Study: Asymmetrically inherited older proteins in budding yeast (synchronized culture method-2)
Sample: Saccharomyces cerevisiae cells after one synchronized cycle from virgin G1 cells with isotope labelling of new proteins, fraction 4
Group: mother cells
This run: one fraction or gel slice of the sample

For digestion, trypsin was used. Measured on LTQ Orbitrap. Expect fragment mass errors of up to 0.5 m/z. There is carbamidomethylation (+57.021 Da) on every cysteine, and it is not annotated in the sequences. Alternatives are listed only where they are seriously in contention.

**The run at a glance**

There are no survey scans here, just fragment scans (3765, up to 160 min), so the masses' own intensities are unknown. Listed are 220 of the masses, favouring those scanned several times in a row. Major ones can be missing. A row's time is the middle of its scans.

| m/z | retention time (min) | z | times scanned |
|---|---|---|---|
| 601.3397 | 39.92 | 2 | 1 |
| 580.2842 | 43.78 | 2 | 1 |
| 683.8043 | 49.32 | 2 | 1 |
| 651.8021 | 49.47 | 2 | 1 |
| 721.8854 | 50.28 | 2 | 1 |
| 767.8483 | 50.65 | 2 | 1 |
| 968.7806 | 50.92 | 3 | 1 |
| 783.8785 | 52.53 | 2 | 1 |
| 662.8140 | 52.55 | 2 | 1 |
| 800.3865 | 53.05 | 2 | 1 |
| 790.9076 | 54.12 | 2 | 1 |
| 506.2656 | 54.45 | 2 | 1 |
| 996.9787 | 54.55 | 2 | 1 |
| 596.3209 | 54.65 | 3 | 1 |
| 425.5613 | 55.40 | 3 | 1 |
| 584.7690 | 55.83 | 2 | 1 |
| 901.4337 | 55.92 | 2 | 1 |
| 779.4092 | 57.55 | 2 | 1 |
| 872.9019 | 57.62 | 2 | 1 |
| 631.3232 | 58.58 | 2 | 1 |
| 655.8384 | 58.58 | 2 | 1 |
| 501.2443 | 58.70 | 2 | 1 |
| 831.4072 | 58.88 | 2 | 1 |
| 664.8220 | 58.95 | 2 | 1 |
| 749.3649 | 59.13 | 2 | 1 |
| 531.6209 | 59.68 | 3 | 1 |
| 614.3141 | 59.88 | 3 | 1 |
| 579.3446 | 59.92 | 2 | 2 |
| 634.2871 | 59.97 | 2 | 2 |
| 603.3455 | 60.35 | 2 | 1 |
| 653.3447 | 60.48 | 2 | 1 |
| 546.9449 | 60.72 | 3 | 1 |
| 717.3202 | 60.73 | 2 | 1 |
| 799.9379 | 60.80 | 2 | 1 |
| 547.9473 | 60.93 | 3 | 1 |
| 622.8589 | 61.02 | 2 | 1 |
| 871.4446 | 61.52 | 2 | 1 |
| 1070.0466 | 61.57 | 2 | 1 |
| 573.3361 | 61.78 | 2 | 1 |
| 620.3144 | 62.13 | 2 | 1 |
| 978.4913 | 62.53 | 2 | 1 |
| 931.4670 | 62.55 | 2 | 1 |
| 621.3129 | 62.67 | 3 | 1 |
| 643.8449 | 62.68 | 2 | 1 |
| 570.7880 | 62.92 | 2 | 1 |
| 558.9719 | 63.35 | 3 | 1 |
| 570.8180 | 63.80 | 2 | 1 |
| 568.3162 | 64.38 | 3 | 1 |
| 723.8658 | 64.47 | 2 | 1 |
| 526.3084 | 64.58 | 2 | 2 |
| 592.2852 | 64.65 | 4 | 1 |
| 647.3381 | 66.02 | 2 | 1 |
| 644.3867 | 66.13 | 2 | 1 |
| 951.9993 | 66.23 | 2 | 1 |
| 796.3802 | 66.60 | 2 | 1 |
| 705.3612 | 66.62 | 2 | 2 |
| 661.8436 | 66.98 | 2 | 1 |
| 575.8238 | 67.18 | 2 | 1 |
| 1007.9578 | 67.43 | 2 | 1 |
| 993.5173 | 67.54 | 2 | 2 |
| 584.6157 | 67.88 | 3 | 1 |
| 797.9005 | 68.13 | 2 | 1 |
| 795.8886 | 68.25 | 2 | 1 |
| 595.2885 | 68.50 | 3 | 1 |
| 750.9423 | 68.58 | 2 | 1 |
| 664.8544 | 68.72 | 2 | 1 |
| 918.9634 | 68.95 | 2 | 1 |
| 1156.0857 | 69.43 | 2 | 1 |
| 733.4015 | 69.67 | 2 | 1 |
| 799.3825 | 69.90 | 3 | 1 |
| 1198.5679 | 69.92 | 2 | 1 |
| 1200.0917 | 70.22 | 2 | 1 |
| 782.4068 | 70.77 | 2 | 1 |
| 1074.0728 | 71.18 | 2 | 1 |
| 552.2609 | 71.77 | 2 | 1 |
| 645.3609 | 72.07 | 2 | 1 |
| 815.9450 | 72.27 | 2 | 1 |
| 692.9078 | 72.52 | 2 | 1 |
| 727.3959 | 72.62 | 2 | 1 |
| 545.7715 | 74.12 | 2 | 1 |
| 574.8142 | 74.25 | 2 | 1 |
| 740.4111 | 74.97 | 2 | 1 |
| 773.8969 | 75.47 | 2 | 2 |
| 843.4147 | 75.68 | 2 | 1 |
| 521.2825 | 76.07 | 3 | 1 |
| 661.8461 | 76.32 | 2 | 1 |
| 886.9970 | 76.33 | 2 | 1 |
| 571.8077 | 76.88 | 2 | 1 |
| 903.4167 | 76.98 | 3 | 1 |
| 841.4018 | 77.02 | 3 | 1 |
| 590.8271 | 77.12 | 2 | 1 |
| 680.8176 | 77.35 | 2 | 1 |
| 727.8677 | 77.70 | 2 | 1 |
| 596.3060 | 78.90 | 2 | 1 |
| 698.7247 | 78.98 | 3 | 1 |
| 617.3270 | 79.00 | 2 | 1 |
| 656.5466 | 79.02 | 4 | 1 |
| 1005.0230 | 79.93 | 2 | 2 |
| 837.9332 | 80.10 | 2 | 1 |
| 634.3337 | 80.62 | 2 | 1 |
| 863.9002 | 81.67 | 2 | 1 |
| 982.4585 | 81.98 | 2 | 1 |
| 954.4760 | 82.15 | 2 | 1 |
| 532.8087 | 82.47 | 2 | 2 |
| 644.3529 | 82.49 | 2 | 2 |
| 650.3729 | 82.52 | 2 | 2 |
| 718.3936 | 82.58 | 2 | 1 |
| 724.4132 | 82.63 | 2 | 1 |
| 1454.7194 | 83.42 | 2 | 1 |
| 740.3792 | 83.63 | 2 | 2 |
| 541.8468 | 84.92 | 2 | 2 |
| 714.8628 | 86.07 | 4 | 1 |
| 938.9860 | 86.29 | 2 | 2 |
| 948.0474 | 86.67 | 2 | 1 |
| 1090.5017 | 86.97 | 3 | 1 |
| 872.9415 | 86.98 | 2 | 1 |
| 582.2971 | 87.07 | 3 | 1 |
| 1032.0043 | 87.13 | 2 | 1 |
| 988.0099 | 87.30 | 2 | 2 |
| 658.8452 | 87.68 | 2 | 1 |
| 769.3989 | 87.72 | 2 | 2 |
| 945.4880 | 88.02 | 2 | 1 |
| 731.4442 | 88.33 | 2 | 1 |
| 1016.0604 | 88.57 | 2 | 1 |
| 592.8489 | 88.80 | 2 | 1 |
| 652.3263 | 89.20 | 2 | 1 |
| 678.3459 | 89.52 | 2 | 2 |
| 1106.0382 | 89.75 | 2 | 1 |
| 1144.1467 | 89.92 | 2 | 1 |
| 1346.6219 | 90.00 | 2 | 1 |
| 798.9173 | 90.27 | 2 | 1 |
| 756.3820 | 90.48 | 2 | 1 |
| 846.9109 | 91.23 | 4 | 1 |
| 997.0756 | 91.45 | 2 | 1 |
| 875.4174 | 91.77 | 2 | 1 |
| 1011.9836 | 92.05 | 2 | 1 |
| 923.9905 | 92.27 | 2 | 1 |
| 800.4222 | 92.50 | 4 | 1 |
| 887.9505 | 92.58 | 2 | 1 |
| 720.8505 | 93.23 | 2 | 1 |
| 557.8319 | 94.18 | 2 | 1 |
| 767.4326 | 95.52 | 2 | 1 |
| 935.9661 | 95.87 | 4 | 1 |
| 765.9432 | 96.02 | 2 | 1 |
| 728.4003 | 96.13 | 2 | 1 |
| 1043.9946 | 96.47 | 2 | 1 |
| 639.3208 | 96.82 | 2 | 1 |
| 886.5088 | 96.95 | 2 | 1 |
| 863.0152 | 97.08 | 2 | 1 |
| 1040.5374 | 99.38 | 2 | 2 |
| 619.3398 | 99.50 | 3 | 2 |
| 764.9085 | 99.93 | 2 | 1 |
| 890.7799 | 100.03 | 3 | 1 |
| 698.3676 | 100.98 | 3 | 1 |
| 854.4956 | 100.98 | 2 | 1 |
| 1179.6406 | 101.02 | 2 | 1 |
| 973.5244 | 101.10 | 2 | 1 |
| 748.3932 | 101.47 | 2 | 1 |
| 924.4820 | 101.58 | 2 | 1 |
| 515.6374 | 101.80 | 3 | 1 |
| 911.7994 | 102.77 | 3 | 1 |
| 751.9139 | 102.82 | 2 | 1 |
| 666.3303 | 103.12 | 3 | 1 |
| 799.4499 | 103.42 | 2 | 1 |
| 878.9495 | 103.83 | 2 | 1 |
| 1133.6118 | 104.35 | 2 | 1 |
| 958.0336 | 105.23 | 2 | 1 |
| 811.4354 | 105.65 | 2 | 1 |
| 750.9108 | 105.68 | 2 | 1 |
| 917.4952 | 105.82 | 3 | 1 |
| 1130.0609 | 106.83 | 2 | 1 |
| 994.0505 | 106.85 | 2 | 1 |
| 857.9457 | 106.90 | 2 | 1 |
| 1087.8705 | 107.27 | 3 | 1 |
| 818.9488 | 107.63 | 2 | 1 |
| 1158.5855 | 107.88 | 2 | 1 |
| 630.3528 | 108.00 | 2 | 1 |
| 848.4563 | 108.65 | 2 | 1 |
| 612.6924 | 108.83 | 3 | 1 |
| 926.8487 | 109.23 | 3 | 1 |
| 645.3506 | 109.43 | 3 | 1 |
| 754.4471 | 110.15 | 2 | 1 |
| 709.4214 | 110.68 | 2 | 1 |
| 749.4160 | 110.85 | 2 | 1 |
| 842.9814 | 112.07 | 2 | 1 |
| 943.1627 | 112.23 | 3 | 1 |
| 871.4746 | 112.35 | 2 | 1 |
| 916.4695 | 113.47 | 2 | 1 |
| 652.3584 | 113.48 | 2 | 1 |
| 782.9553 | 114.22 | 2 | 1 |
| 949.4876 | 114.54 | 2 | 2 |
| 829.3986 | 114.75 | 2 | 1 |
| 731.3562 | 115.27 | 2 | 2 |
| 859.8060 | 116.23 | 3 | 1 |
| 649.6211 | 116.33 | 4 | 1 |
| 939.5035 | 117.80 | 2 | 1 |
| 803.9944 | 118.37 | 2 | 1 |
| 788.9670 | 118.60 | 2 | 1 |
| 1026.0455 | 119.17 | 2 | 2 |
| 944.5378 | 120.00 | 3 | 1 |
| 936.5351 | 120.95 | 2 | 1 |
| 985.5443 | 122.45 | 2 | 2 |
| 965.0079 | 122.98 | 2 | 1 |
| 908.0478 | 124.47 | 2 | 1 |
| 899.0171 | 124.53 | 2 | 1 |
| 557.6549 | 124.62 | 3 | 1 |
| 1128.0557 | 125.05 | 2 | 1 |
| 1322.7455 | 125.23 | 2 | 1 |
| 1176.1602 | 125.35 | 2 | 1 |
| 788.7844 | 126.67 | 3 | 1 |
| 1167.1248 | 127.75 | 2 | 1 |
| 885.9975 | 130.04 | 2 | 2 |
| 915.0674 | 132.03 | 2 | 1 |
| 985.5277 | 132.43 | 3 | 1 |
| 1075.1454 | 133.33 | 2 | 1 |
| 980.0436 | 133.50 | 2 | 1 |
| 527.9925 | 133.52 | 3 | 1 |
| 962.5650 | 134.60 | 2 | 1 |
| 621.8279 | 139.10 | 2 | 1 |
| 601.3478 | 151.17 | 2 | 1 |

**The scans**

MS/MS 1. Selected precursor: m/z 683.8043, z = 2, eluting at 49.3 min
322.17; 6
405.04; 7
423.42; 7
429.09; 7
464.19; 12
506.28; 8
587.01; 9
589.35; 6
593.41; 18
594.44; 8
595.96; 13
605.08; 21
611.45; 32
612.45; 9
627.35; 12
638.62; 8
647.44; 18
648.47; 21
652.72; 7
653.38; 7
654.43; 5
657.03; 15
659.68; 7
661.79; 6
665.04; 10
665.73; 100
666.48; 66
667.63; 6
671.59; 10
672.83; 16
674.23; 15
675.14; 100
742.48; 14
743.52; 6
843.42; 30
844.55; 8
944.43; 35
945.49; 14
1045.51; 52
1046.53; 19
Match: TGYTTTDYTSEK
Estimated confidence: secure
Source protein: Glutathione synthetase GSH2 (GSH2, Q08220)
Peaks accounted for: 464.19: y4+ | 627.35: y5+ | 742.48: y6+ | 843.42: y7+ | 944.43: y8+ | 1045.51: y9+ | 605.08: y10++ | 322.17: b3+ | 423.42: b4+ | 595.96: y10-H2O++ | 506.28: b5-H2O+ | 675.14: parent-H2O++ | 743.52: y6+ 13C | 844.55: y7+ 13C | 945.49: y8+ 13C | 1046.53: y9+ 13C

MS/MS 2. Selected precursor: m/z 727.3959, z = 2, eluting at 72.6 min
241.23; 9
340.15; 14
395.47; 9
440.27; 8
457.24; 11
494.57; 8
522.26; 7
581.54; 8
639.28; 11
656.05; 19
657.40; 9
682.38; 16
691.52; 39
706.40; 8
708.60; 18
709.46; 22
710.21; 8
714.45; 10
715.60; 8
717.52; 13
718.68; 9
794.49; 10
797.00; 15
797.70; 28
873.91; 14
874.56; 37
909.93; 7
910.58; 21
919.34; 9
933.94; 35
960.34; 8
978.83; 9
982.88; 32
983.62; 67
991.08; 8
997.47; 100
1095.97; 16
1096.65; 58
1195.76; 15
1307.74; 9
Match: NGSVVSIDTSVLEK(+6.02)
Estimated confidence: secure
Source protein: Malate dehydrogenase, peroxisomal (MDH3, P32419)
Peaks accounted for: 395.47: y3+ | 494.57: y4+ | 581.54: y5+ | 682.38: y6+ | 797.70: y7+ | 910.58: y8+ | 997.47: y9+ | 1096.65: y10+ | 1195.76: y11+ | 457.24: b5+ | 657.40: b7+ | 960.34: b10+ | 241.23: b3-H2O+ | 340.15: b4-H2O+ | 440.27: b5-NH3+ | 639.28: b7-H2O+

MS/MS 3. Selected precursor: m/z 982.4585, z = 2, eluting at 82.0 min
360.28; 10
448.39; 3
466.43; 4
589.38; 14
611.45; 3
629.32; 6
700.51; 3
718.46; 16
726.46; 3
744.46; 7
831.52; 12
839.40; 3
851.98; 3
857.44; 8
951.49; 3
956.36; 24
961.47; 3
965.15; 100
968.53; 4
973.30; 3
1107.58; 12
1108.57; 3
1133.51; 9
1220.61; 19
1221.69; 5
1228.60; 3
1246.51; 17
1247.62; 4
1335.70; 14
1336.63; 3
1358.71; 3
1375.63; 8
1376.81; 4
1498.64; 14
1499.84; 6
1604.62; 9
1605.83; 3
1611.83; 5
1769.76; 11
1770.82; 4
Match: GHGTLYDLEFLENDQGR
Estimated confidence: secure
Source protein: Saccharopine dehydrogenase [NAD(+), L-lysine-forming] (LYS1, P38998)
Peaks accounted for: 360.28: y3+ | 589.38: y5+ | 718.46: y6+ | 831.52: y7+ | 1107.58: y9+ | 1220.61: y10+ | 1335.70: y11+ | 1498.64: y12+ | 1611.83: y13+ | 1769.76: y15+ | 466.43: b5+ | 629.32: b6+ | 744.46: b7+ | 857.44: b8+ | 1133.51: b10+ | 1246.51: b11+ | 1375.63: b12+ | 1604.62: b14+ | 700.51: y6-H2O+ | 961.47: y8-NH3+ | 448.39: b5-H2O+ | 611.45: b6-H2O+ | 726.46: b7-H2O+ | 839.40: b8-H2O+ | 968.53: b9-H2O+ | 1228.60: b11-H2O+ | 1358.71: b12-NH3+ | 1108.57: y9+ 13C | 1221.69: y10+ 13C | 1247.62: b11+ 13C | 1336.63: y11+ 13C | 1376.81: b12+ 13C | 1770.82: y15+ 13C

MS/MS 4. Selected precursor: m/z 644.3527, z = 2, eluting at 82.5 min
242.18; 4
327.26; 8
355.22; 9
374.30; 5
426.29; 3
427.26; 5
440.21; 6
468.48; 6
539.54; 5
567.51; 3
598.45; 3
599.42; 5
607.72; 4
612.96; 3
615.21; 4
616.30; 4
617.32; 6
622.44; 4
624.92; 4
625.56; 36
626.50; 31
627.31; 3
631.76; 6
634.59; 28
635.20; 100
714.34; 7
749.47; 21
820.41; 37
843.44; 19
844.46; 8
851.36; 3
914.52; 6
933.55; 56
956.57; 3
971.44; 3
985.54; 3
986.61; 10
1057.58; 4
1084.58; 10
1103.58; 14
Match: IAGILADEMGLGK
Estimated confidence: secure
Source protein: ISWI chromatin-remodeling complex ATPase ISW1 (ISW1, P38144)
Peaks accounted for: 374.30: y4+ | 749.47: y7+ | 820.41: y8+ | 933.55: y9+ | 1103.58: y11+ | 242.18: b3+ | 355.22: b4+ | 468.48: b5+ | 539.54: b6+ | 914.52: b9+ | 971.44: b10+ | 1084.58: b11+ | 617.32: y6-NH3+ | 327.26: a4+ | 635.20: parent-H2O++

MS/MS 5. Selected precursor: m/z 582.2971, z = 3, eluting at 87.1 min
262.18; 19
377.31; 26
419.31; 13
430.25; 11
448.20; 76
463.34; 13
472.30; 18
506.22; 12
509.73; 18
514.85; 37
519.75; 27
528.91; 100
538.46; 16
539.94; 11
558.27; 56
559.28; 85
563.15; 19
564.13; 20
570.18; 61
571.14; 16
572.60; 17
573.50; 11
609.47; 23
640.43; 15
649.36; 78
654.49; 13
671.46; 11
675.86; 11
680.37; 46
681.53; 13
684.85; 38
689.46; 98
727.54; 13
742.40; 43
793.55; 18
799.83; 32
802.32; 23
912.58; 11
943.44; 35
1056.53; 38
Match: FHTEVLSELLQADDK
Estimated confidence: secure
Source protein: Eukaryotic peptide chain release factor subunit 1 (SUP45, P12385)
Peaks accounted for: 262.18: y2+ | 377.31: y3+ | 448.20: y4+ | 689.46: y6+ | 802.32: y7+ | 509.73: y9++ | 680.37: y12++ | 727.54: b6+ | 943.44: b8+ | 472.30: b8++ | 1056.53: b9+ | 528.91: b9++ | 649.36: b11++ | 684.85: b12++ | 742.40: b13++ | 430.25: y4-H2O+ | 463.34: b8-H2O++ | 519.75: b9-H2O++ | 640.43: b11-H2O++ | 675.86: b12-H2O++ | 671.46: y12-H2O++ or y6-H2O+ | 799.83: b14++ or y14++

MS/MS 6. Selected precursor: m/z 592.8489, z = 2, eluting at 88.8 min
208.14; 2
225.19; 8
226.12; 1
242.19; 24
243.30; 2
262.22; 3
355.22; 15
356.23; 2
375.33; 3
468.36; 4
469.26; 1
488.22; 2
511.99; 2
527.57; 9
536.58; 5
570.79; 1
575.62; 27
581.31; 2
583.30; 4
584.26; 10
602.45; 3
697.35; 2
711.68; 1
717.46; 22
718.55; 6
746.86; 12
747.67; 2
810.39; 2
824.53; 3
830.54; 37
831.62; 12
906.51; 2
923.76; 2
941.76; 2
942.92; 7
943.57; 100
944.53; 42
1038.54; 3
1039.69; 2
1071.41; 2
Match: IQLIDNLLDK
Estimated confidence: secure
Source protein: Phosphoglycerate kinase (PGK1, P00560)
Peaks accounted for: 262.22: y2+ | 375.33: y3+ | 488.22: y4+ | 602.45: y5+ | 717.46: y6+ | 830.54: y7+ | 943.57: y8+ | 536.58: y9++ | 242.19: b2+ | 355.22: b3+ | 468.36: b4+ | 583.30: b5+ | 697.35: b6+ | 1038.54: b9+ | 527.57: y9-H2O++ | 225.19: b2-NH3+ | 906.51: b8-NH3+ | 356.23: b3+ 13C | 469.26: b4+ 13C | 718.55: y6+ 13C | 831.62: y7+ 13C | 944.53: y8+ 13C | 1039.69: b9+ 13C

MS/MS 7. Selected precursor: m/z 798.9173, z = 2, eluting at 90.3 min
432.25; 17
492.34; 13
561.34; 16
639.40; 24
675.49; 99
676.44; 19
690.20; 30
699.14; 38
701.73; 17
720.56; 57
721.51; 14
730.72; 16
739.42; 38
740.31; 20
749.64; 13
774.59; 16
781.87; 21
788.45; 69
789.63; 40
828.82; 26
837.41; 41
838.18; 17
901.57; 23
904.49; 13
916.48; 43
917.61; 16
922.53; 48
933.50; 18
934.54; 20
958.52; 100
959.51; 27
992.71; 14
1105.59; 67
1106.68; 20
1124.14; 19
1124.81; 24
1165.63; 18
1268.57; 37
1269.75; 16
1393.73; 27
Match: VTQYFGLLNEDLGK
Estimated confidence: secure
Source protein: Catalase T (CTT1, P06115)
Peaks accounted for: 432.25: y4+ | 561.34: y5+ | 675.49: y6+ | 788.45: y7+ | 901.57: y8+ | 958.52: y9+ | 1105.59: y10+ | 1268.57: y11+ | 699.14: y12++ | 749.64: y13++ | 492.34: b4+ | 639.40: b5+ | 922.53: b8+ | 1165.63: b10+ | 1393.73: b12+ | 904.49: b8-H2O+ | 676.44: y6+ 13C | 789.63: y7+ 13C | 959.51: y9+ 13C | 1106.68: y10+ 13C | 1269.75: y11+ 13C

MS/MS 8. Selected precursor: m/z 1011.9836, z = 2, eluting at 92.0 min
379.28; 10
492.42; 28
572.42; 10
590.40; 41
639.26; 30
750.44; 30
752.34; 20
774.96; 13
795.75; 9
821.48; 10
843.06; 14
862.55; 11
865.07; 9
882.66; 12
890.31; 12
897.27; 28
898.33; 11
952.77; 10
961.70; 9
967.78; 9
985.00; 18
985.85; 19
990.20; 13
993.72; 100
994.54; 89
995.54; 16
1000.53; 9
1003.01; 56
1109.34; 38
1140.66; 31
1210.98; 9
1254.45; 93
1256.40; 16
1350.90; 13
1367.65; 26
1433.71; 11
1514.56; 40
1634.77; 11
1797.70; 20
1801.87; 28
Match: QPLGLFINNEFCPSSDGK
Estimated confidence: secure
Source protein: Aldehyde dehydrogenase [NAD(P)+] 1 (ALD2, P47771) (or a close relative)
Peaks accounted for: 590.40: y6+ | 750.44: y7+ | 897.27: y8+ | 1140.66: y10+ | 1254.45: y11+ | 1367.65: y12+ | 1514.56: y13+ | 843.06: y15++ | 1797.70: y16+ | 1433.71: b12+ | 379.28: b4-NH3+ | 492.42: b5-NH3+ | 639.26: b6-NH3+ | 752.34: b7-NH3+ | 1801.87: b16-H2O+ | 1003.01: parent-H2O++ | 898.33: y8+ 13C

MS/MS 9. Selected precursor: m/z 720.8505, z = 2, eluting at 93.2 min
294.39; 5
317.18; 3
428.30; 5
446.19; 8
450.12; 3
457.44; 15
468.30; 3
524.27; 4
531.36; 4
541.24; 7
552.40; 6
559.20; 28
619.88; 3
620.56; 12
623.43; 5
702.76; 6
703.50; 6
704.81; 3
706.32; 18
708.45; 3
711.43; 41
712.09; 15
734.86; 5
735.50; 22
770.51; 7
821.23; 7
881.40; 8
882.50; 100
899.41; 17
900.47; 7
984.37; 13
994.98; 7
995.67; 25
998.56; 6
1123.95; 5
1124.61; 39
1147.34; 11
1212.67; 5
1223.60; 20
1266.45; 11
Match: GCVEIFDYYLR(+6.02)
Estimated confidence: secure
Source protein: Squalene synthase ERG9 (ERG9, P29704)
Peaks accounted for: 294.39: y2+ | 457.44: y3+ | 620.56: y4+ | 735.50: y5+ | 882.50: y6+ | 995.67: y7+ | 1124.61: y8+ | 1223.60: y9+ | 317.18: b3+ | 446.19: b4+ | 559.20: b5+ | 706.32: b6+ | 821.23: b7+ | 984.37: b8+ | 1147.34: b9+ | 428.30: b4-H2O+ | 541.24: b5-H2O+ | 531.36: a5+ | 711.43: parent-H2O++

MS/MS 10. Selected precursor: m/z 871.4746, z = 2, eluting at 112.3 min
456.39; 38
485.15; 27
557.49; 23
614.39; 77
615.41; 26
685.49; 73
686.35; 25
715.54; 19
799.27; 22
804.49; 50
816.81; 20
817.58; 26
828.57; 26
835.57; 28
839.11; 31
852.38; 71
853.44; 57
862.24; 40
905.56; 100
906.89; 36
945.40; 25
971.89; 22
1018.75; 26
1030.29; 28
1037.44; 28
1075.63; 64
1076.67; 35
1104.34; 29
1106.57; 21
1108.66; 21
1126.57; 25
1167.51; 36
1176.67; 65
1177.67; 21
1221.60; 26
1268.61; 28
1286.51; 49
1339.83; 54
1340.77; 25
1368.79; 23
Match: LFLFDYDGTLTPIVK
Estimated confidence: secure
Source protein: Trehalose-phosphatase (TPS2, P31688)
Peaks accounted for: 456.39: y4+ | 557.49: y5+ | 828.57: y8+ | 1106.57: y10+ | 1221.60: y11+ | 1368.79: y12+ | 799.27: b6+ | 1286.51: b11+ | 1167.51: b10-H2O+ | 1268.61: b11-H2O+ | 862.24: parent-H2O++

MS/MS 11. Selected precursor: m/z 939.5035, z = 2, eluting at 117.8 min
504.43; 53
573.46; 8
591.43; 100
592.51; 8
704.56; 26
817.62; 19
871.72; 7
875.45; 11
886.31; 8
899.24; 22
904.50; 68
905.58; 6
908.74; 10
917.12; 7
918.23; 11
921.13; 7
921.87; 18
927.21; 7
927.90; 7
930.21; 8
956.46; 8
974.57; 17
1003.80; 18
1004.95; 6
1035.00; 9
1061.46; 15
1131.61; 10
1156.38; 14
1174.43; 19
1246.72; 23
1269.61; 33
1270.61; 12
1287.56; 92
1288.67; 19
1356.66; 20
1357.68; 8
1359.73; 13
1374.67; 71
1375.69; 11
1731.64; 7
Match: GGFQELDQVSLLSPFLK
Estimated confidence: secure
Source protein: 2-hydroxyacyl-CoA lyase (PXP1, P39994)
Peaks accounted for: 504.43: y4+ | 591.43: y5+ | 704.56: y6+ | 817.62: y7+ | 904.50: y8+ | 1003.80: y9+ | 1131.61: y10+ | 1246.72: y11+ | 1359.73: y12+ | 875.45: b8+ | 974.57: b9+ | 1061.46: b10+ | 1174.43: b11+ | 1287.56: b12+ | 1374.67: b13+ | 573.46: y5-H2O+ | 956.46: b9-H2O+ | 1156.38: b11-H2O+ | 1269.61: b12-H2O+ | 1356.66: b13-H2O+ | 592.51: y5+ 13C | 905.58: y8+ 13C | 1004.95: y9+ 13C | 1288.67: b12+ 13C | 1375.69: b13+ 13C

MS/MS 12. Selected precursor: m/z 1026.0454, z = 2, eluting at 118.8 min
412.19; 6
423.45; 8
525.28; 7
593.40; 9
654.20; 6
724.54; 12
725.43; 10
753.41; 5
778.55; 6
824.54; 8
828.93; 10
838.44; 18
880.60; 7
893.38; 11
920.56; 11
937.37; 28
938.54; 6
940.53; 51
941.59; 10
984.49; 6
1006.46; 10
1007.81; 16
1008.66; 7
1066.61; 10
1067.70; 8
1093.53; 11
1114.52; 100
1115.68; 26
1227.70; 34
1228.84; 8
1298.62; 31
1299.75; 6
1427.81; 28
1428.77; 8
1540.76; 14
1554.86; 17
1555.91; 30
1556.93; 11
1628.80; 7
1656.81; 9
Match: VPANEIEAISSPLMGIFEK(+6.02)
Estimated confidence: probable
Source protein: Rab GDP-dissociation inhibitor (GDI1, P39958)
Peaks accounted for: 940.53: y8+ | 1114.52: y10+ | 1227.70: y11+ | 1298.62: y12+ | 1427.81: y13+ | 1540.76: y14+ | 753.41: b7+ | 824.54: b8+ | 937.37: b9+ | 412.19: y3-NH3+ | 525.28: y4-NH3+ | 920.56: b9-NH3+ | 1006.46: b10-H2O+ | 1093.53: b11-H2O+ | 938.54: b9+ 13C | 941.59: y8+ 13C | 1115.68: y10+ 13C | 1228.84: y11+ 13C | 1299.75: y12+ 13C | 1428.77: y13+ 13C

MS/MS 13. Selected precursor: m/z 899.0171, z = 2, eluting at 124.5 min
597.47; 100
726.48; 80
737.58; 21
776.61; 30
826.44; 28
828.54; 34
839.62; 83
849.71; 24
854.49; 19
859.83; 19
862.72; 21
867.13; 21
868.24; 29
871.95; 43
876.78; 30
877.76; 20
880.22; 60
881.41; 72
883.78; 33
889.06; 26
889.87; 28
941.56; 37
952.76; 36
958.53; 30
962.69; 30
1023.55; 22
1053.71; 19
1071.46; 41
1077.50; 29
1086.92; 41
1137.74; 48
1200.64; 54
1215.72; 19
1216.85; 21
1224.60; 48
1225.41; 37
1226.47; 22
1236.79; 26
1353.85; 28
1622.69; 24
Match: QAFDVVNAILEPVLLR
Estimated confidence: secure
Source protein: DNA repair protein RAD5 (RAD5, P32849)
Peaks accounted for: 597.47: y5+ | 726.48: y6+ | 839.62: y7+ | 952.76: y8+ | 1023.55: y9+ | 1137.74: y10+ | 1236.79: y11+ | 958.53: b9+ | 1200.64: b11+ | 1053.71: b10-H2O+ | 889.87: parent-H2O++

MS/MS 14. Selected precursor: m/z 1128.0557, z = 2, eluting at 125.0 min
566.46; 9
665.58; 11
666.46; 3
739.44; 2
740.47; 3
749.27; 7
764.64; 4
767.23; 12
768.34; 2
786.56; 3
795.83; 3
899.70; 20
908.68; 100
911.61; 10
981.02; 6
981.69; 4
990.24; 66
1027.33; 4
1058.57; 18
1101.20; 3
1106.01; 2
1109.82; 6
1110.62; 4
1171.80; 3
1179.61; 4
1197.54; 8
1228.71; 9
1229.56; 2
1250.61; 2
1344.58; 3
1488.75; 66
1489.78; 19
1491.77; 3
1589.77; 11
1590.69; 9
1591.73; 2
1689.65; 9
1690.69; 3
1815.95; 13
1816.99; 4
Match: FEYPETPYGIFFVVGNTFK
Estimated confidence: secure
Source protein: NAD-specific glutamate dehydrogenase (GDH2, P33327)
Peaks accounted for: 566.46: y5+ | 665.58: y6+ | 764.64: y7+ | 911.61: y8+ | 1058.57: y9+ | 1171.80: y10+ | 1228.71: y11+ | 1488.75: y13+ | 1589.77: y14+ | 1815.95: y16+ | 908.68: y16++ | 990.24: y17++ | 767.23: b6+ | 1027.33: b8+ | 1197.54: b10+ | 1344.58: b11+ | 1491.77: b12+ | 1689.65: b14+ | 786.56: y14-H2O++ | 899.70: y16-H2O++ | 981.02: y17-H2O++ | 749.27: b6-H2O+ | 1179.61: b10-H2O+ | 739.44: a6+ | 768.34: b6+ 13C | 1229.56: y11+ 13C | 1489.78: y13+ 13C | 1690.69: b14+ 13C | 1816.99: y16+ 13C

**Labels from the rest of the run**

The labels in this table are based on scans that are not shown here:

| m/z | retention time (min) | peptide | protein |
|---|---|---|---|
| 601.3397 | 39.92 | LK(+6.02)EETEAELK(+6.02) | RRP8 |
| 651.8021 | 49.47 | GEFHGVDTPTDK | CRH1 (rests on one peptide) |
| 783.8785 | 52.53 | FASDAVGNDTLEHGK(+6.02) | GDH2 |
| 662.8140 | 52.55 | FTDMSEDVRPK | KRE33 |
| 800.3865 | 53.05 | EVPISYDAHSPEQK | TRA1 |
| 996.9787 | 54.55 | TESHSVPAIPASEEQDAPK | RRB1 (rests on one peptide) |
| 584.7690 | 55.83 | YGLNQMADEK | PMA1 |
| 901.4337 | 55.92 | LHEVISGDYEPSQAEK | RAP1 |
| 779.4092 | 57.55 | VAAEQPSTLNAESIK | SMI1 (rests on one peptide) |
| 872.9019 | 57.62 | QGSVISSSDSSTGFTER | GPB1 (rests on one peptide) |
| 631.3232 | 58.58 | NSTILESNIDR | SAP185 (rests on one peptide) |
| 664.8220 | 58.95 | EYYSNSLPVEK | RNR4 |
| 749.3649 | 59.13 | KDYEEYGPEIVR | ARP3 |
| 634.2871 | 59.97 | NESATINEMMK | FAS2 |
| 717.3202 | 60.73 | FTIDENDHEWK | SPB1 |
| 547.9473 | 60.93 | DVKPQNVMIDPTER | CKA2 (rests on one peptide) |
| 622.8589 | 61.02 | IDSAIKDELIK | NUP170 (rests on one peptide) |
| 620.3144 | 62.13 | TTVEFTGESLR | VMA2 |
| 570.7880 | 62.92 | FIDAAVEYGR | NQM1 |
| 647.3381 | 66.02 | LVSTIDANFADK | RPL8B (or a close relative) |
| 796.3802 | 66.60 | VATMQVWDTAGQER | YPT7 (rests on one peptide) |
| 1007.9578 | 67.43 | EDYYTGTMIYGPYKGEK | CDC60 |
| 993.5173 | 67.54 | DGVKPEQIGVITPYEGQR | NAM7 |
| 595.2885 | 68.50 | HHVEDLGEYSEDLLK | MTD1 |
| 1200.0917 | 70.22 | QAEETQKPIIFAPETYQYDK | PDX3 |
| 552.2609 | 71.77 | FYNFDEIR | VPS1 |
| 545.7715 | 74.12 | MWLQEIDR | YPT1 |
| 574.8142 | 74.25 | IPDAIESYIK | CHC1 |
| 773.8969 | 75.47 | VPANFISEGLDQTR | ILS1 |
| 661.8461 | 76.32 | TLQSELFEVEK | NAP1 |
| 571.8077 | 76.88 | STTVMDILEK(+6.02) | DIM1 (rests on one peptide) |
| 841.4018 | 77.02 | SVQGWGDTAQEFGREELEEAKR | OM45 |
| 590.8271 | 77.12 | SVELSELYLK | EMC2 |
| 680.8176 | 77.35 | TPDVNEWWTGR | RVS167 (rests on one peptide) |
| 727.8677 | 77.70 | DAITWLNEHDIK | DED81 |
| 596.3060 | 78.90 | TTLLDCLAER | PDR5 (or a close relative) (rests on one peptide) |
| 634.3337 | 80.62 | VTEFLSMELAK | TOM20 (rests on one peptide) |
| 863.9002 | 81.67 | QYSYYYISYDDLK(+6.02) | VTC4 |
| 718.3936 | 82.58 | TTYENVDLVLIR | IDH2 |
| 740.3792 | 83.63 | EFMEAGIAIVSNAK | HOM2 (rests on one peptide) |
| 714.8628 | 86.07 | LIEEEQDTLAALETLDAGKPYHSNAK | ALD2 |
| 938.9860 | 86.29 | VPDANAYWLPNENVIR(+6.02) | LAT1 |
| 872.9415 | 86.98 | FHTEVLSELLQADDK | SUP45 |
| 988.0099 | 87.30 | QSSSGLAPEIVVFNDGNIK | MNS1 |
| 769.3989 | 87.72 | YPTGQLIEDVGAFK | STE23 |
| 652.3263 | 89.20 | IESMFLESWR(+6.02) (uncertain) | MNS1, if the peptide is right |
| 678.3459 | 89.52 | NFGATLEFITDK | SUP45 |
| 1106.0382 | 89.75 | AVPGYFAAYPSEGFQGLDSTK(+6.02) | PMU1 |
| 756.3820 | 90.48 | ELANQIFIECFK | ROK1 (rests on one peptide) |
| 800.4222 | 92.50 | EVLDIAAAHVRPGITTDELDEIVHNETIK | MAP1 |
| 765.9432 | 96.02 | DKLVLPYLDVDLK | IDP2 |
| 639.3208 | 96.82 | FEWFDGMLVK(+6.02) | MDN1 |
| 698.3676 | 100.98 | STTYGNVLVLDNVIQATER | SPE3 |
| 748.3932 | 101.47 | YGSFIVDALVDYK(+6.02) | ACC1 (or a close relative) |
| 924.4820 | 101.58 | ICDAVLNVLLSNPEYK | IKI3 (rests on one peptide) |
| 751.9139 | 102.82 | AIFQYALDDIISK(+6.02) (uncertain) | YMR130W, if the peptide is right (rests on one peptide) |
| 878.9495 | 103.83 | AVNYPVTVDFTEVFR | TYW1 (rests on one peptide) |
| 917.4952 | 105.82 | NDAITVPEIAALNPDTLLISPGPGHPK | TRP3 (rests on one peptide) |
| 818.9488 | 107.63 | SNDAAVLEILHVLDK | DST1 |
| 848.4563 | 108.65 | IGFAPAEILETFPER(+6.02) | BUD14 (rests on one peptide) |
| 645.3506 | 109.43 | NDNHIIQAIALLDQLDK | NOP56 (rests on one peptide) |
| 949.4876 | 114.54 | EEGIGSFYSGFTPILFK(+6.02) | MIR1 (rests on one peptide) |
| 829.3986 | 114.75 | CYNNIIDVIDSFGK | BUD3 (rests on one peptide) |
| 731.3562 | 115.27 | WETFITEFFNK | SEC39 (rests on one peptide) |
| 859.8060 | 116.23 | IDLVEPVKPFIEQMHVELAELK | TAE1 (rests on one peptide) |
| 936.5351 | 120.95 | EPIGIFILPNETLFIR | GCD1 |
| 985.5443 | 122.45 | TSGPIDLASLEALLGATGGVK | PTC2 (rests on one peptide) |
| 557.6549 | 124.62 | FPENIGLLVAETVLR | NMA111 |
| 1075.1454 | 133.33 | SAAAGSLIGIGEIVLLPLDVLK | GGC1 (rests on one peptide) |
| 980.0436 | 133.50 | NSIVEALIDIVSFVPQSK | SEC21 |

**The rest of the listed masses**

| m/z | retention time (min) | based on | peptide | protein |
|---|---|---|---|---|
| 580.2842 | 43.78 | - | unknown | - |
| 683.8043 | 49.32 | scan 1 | TGYTTTDYTSEK | GSH2 |
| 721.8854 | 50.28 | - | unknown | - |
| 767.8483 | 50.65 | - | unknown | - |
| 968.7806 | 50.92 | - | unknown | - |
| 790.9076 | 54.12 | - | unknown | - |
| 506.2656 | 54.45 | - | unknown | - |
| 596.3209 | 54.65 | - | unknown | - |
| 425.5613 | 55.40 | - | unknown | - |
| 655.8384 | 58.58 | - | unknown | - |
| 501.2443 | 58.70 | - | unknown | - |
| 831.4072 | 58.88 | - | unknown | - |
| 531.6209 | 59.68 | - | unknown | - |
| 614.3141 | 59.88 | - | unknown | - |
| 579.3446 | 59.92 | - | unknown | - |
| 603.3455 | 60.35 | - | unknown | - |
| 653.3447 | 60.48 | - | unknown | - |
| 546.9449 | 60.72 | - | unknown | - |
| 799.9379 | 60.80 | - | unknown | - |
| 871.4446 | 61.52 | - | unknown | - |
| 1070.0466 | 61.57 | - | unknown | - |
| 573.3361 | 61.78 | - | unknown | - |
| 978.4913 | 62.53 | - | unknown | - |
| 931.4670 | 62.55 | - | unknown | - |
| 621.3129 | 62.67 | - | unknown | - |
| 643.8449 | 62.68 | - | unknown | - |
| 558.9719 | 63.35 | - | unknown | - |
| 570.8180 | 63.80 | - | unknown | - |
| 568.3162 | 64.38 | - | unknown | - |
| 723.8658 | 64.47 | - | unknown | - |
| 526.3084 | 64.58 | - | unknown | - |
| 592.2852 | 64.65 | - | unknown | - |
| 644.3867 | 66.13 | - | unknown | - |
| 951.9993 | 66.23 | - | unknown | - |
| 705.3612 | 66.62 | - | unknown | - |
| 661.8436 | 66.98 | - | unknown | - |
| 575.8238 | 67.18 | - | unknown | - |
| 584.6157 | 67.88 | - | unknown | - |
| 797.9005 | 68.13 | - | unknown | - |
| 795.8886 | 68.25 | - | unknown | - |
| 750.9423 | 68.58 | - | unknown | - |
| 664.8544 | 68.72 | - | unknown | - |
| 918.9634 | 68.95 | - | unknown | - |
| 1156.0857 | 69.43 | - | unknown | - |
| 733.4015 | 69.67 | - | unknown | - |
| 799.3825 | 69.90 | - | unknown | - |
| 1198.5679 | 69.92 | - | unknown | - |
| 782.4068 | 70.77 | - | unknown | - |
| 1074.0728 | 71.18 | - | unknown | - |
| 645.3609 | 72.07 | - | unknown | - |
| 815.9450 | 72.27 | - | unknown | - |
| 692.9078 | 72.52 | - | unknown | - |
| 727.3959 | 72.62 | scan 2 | NGSVVSIDTSVLEK(+6.02) | MDH3 |
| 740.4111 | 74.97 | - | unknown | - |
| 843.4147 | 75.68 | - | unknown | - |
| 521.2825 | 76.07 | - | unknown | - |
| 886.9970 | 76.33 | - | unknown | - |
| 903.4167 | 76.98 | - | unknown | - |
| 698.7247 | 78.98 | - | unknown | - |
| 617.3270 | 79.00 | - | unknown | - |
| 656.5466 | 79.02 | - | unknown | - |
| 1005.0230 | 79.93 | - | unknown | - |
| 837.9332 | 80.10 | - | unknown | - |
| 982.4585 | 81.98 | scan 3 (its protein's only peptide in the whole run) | GHGTLYDLEFLENDQGR | LYS1 (rests on one peptide) |
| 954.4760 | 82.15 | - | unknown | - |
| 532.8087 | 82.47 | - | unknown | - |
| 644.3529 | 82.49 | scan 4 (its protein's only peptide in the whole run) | IAGILADEMGLGK | ISW1 (rests on one peptide) |
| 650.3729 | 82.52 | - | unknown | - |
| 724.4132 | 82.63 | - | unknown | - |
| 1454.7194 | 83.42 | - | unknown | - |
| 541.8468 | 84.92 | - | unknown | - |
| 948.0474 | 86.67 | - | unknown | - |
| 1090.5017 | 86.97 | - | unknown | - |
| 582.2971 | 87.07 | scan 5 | FHTEVLSELLQADDK | SUP45 |
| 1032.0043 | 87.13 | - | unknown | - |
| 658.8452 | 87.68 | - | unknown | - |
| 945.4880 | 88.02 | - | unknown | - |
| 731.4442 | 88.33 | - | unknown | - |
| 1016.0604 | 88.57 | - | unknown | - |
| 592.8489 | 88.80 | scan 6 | IQLIDNLLDK | PGK1 |
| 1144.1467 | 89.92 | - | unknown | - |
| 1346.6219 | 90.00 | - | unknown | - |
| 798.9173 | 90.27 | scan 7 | VTQYFGLLNEDLGK | CTT1 |
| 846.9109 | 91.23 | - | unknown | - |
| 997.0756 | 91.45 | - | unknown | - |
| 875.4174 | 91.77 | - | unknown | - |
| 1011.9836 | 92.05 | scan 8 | QPLGLFINNEFCPSSDGK | ALD2 (or a close relative) |
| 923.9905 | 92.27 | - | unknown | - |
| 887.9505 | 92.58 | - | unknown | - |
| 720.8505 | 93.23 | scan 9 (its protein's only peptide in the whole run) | GCVEIFDYYLR(+6.02) | ERG9 (rests on one peptide) |
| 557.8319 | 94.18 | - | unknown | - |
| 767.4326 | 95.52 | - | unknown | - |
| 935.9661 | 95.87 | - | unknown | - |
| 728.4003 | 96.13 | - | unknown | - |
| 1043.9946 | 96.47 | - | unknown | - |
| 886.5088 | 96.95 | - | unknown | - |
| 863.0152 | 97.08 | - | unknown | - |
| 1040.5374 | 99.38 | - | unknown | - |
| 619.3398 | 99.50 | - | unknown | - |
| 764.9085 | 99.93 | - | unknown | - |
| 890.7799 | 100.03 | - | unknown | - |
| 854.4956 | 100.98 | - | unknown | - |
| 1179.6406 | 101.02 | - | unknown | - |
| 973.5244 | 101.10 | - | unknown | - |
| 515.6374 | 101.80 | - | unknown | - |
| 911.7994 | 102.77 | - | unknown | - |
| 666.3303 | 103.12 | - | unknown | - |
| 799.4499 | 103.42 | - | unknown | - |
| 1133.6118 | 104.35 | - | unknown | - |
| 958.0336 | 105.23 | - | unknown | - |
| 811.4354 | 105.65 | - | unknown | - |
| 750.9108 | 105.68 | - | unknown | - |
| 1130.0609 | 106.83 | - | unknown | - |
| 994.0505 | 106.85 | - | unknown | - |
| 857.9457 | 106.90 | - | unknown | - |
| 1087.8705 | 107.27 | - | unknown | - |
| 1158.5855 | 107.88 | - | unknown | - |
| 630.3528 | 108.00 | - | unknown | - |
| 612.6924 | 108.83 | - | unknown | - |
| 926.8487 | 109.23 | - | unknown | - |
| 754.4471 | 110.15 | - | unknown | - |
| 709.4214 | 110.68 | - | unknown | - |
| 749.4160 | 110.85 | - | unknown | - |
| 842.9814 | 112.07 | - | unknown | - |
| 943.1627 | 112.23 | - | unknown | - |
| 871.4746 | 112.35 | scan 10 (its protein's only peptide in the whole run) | LFLFDYDGTLTPIVK | TPS2 (rests on one peptide) |
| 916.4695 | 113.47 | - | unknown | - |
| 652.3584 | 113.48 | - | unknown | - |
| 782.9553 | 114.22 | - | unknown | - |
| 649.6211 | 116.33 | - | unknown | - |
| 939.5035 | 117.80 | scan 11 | GGFQELDQVSLLSPFLK | PXP1 |
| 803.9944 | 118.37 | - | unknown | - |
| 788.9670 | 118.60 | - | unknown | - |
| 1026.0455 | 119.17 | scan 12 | VPANEIEAISSPLMGIFEK(+6.02) | GDI1 |
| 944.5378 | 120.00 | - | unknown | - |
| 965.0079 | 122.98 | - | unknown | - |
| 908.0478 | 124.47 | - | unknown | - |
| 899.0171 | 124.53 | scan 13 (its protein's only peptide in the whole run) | QAFDVVNAILEPVLLR | RAD5 (rests on one peptide) |
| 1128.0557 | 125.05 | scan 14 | FEYPETPYGIFFVVGNTFK | GDH2 |
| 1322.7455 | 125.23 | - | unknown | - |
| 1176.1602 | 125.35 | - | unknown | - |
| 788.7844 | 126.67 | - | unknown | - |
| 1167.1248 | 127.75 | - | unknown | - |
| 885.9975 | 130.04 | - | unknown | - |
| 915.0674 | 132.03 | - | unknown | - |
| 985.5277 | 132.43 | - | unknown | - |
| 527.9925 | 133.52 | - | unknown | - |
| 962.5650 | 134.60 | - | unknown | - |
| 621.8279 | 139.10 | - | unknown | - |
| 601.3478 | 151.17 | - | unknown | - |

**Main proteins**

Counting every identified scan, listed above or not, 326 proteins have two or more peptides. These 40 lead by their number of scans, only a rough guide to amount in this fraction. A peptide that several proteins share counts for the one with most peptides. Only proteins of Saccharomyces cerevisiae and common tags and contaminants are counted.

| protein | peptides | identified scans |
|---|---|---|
| Pyruvate decarboxylase isozyme 1 (PDC1, P06169) | 8 | 36 |
| Glyceraldehyde-3-phosphate dehydrogenase 2 (TDH2, P00358) (or a close relative) | 3 | 30 |
| Small ribosomal subunit protein eS8A (RPS8A, P0CX39) | 2 | 30 |
| Heat shock protein SSA2 (SSA2, P10592) | 9 | 14 |
| Elongation factor 3A (YEF3, P16521) | 10 | 13 |
| V-type proton ATPase catalytic subunit A (VMA1, P17255) | 7 | 12 |
| Clathrin heavy chain (CHC1, P22137) | 8 | 11 |
| Enolase 1 (ENO1, P00924) | 7 | 11 |
| 6-phosphogluconate dehydrogenase, decarboxylating 1 (GND1, P38720) | 6 | 11 |
| Large ribosomal subunit protein uL10 (RPP0, P05317) | 2 | 11 |
| Fatty acid synthase subunit alpha (FAS2, P19097) | 7 | 10 |
| Isoleucine--tRNA ligase, cytoplasmic (ILS1, P09436) | 7 | 10 |
| Heat shock protein 104 (HSP104, P31539) | 4 | 10 |
| Keratin, type II cytoskeletal 1 (KRT1, P04264, Homo sapiens), a common contaminant | 7 | 9 |
| Heat shock protein 26 (HSP26, P15992) | 5 | 9 |
| Small ribosomal subunit protein RACK1 (ASC1, P38011) | 4 | 9 |
| Small ribosomal subunit protein uS10 (RPS20, P38701) | 3 | 9 |
| Glycerol-1-phosphate phosphohydrolase 1 (GPP1, P41277) | 3 | 9 |
| Coatomer subunit gamma (SEC21, P32074) | 8 | 8 |
| V-type proton ATPase subunit B (VMA2, P16140) | 7 | 8 |
| Heat shock protein 60, mitochondrial (HSP60, P19882) | 5 | 8 |
| ATP synthase subunit alpha, mitochondrial (ATP1, P07251) | 4 | 8 |
| Large ribosomal subunit protein uL13B (RPL16B, P26785) | 2 | 8 |
| Heat shock protein homolog SSE1 (SSE1, P32589) | 6 | 7 |
| Putative proline--tRNA ligase YHR020W (YHR020W, P38708) | 6 | 7 |
| [NU+] prion formation protein 1 (NEW1, Q08972) | 6 | 7 |
| Acetyl-CoA carboxylase (ACC1, Q00955) | 5 | 7 |
| Ribosome-associated molecular chaperone SSB2 (SSB2, P40150) | 5 | 7 |
| Plasma membrane ATPase 1 (PMA1, P05030) | 5 | 7 |
| Glycine--tRNA ligase 1, mitochondrial (GRS1, P38088) | 5 | 7 |
| Phosphoribosylformylglycinamidine synthase (ADE6, P38972) | 5 | 7 |
| Elongation factor 1-alpha (TEF1, P02994) | 3 | 7 |
| Actin (ACT1, P60010) | 2 | 7 |
| Pentafunctional AROM polypeptide (ARO1, P08566) | 6 | 6 |
| Midasin (MDN1, Q12019) | 6 | 6 |
| Leucine--tRNA ligase, cytoplasmic (CDC60, P26637) | 6 | 6 |
| Cell division control protein 48 (CDC48, P25694) | 6 | 6 |
| Fatty acid synthase subunit beta (FAS1, P07149) | 6 | 6 |
| Nuclear localization sequence-binding protein (NSR1, P27476) | 5 | 6 |
| Clustered mitochondria protein 1 (CLU1, Q03690) | 5 | 6 |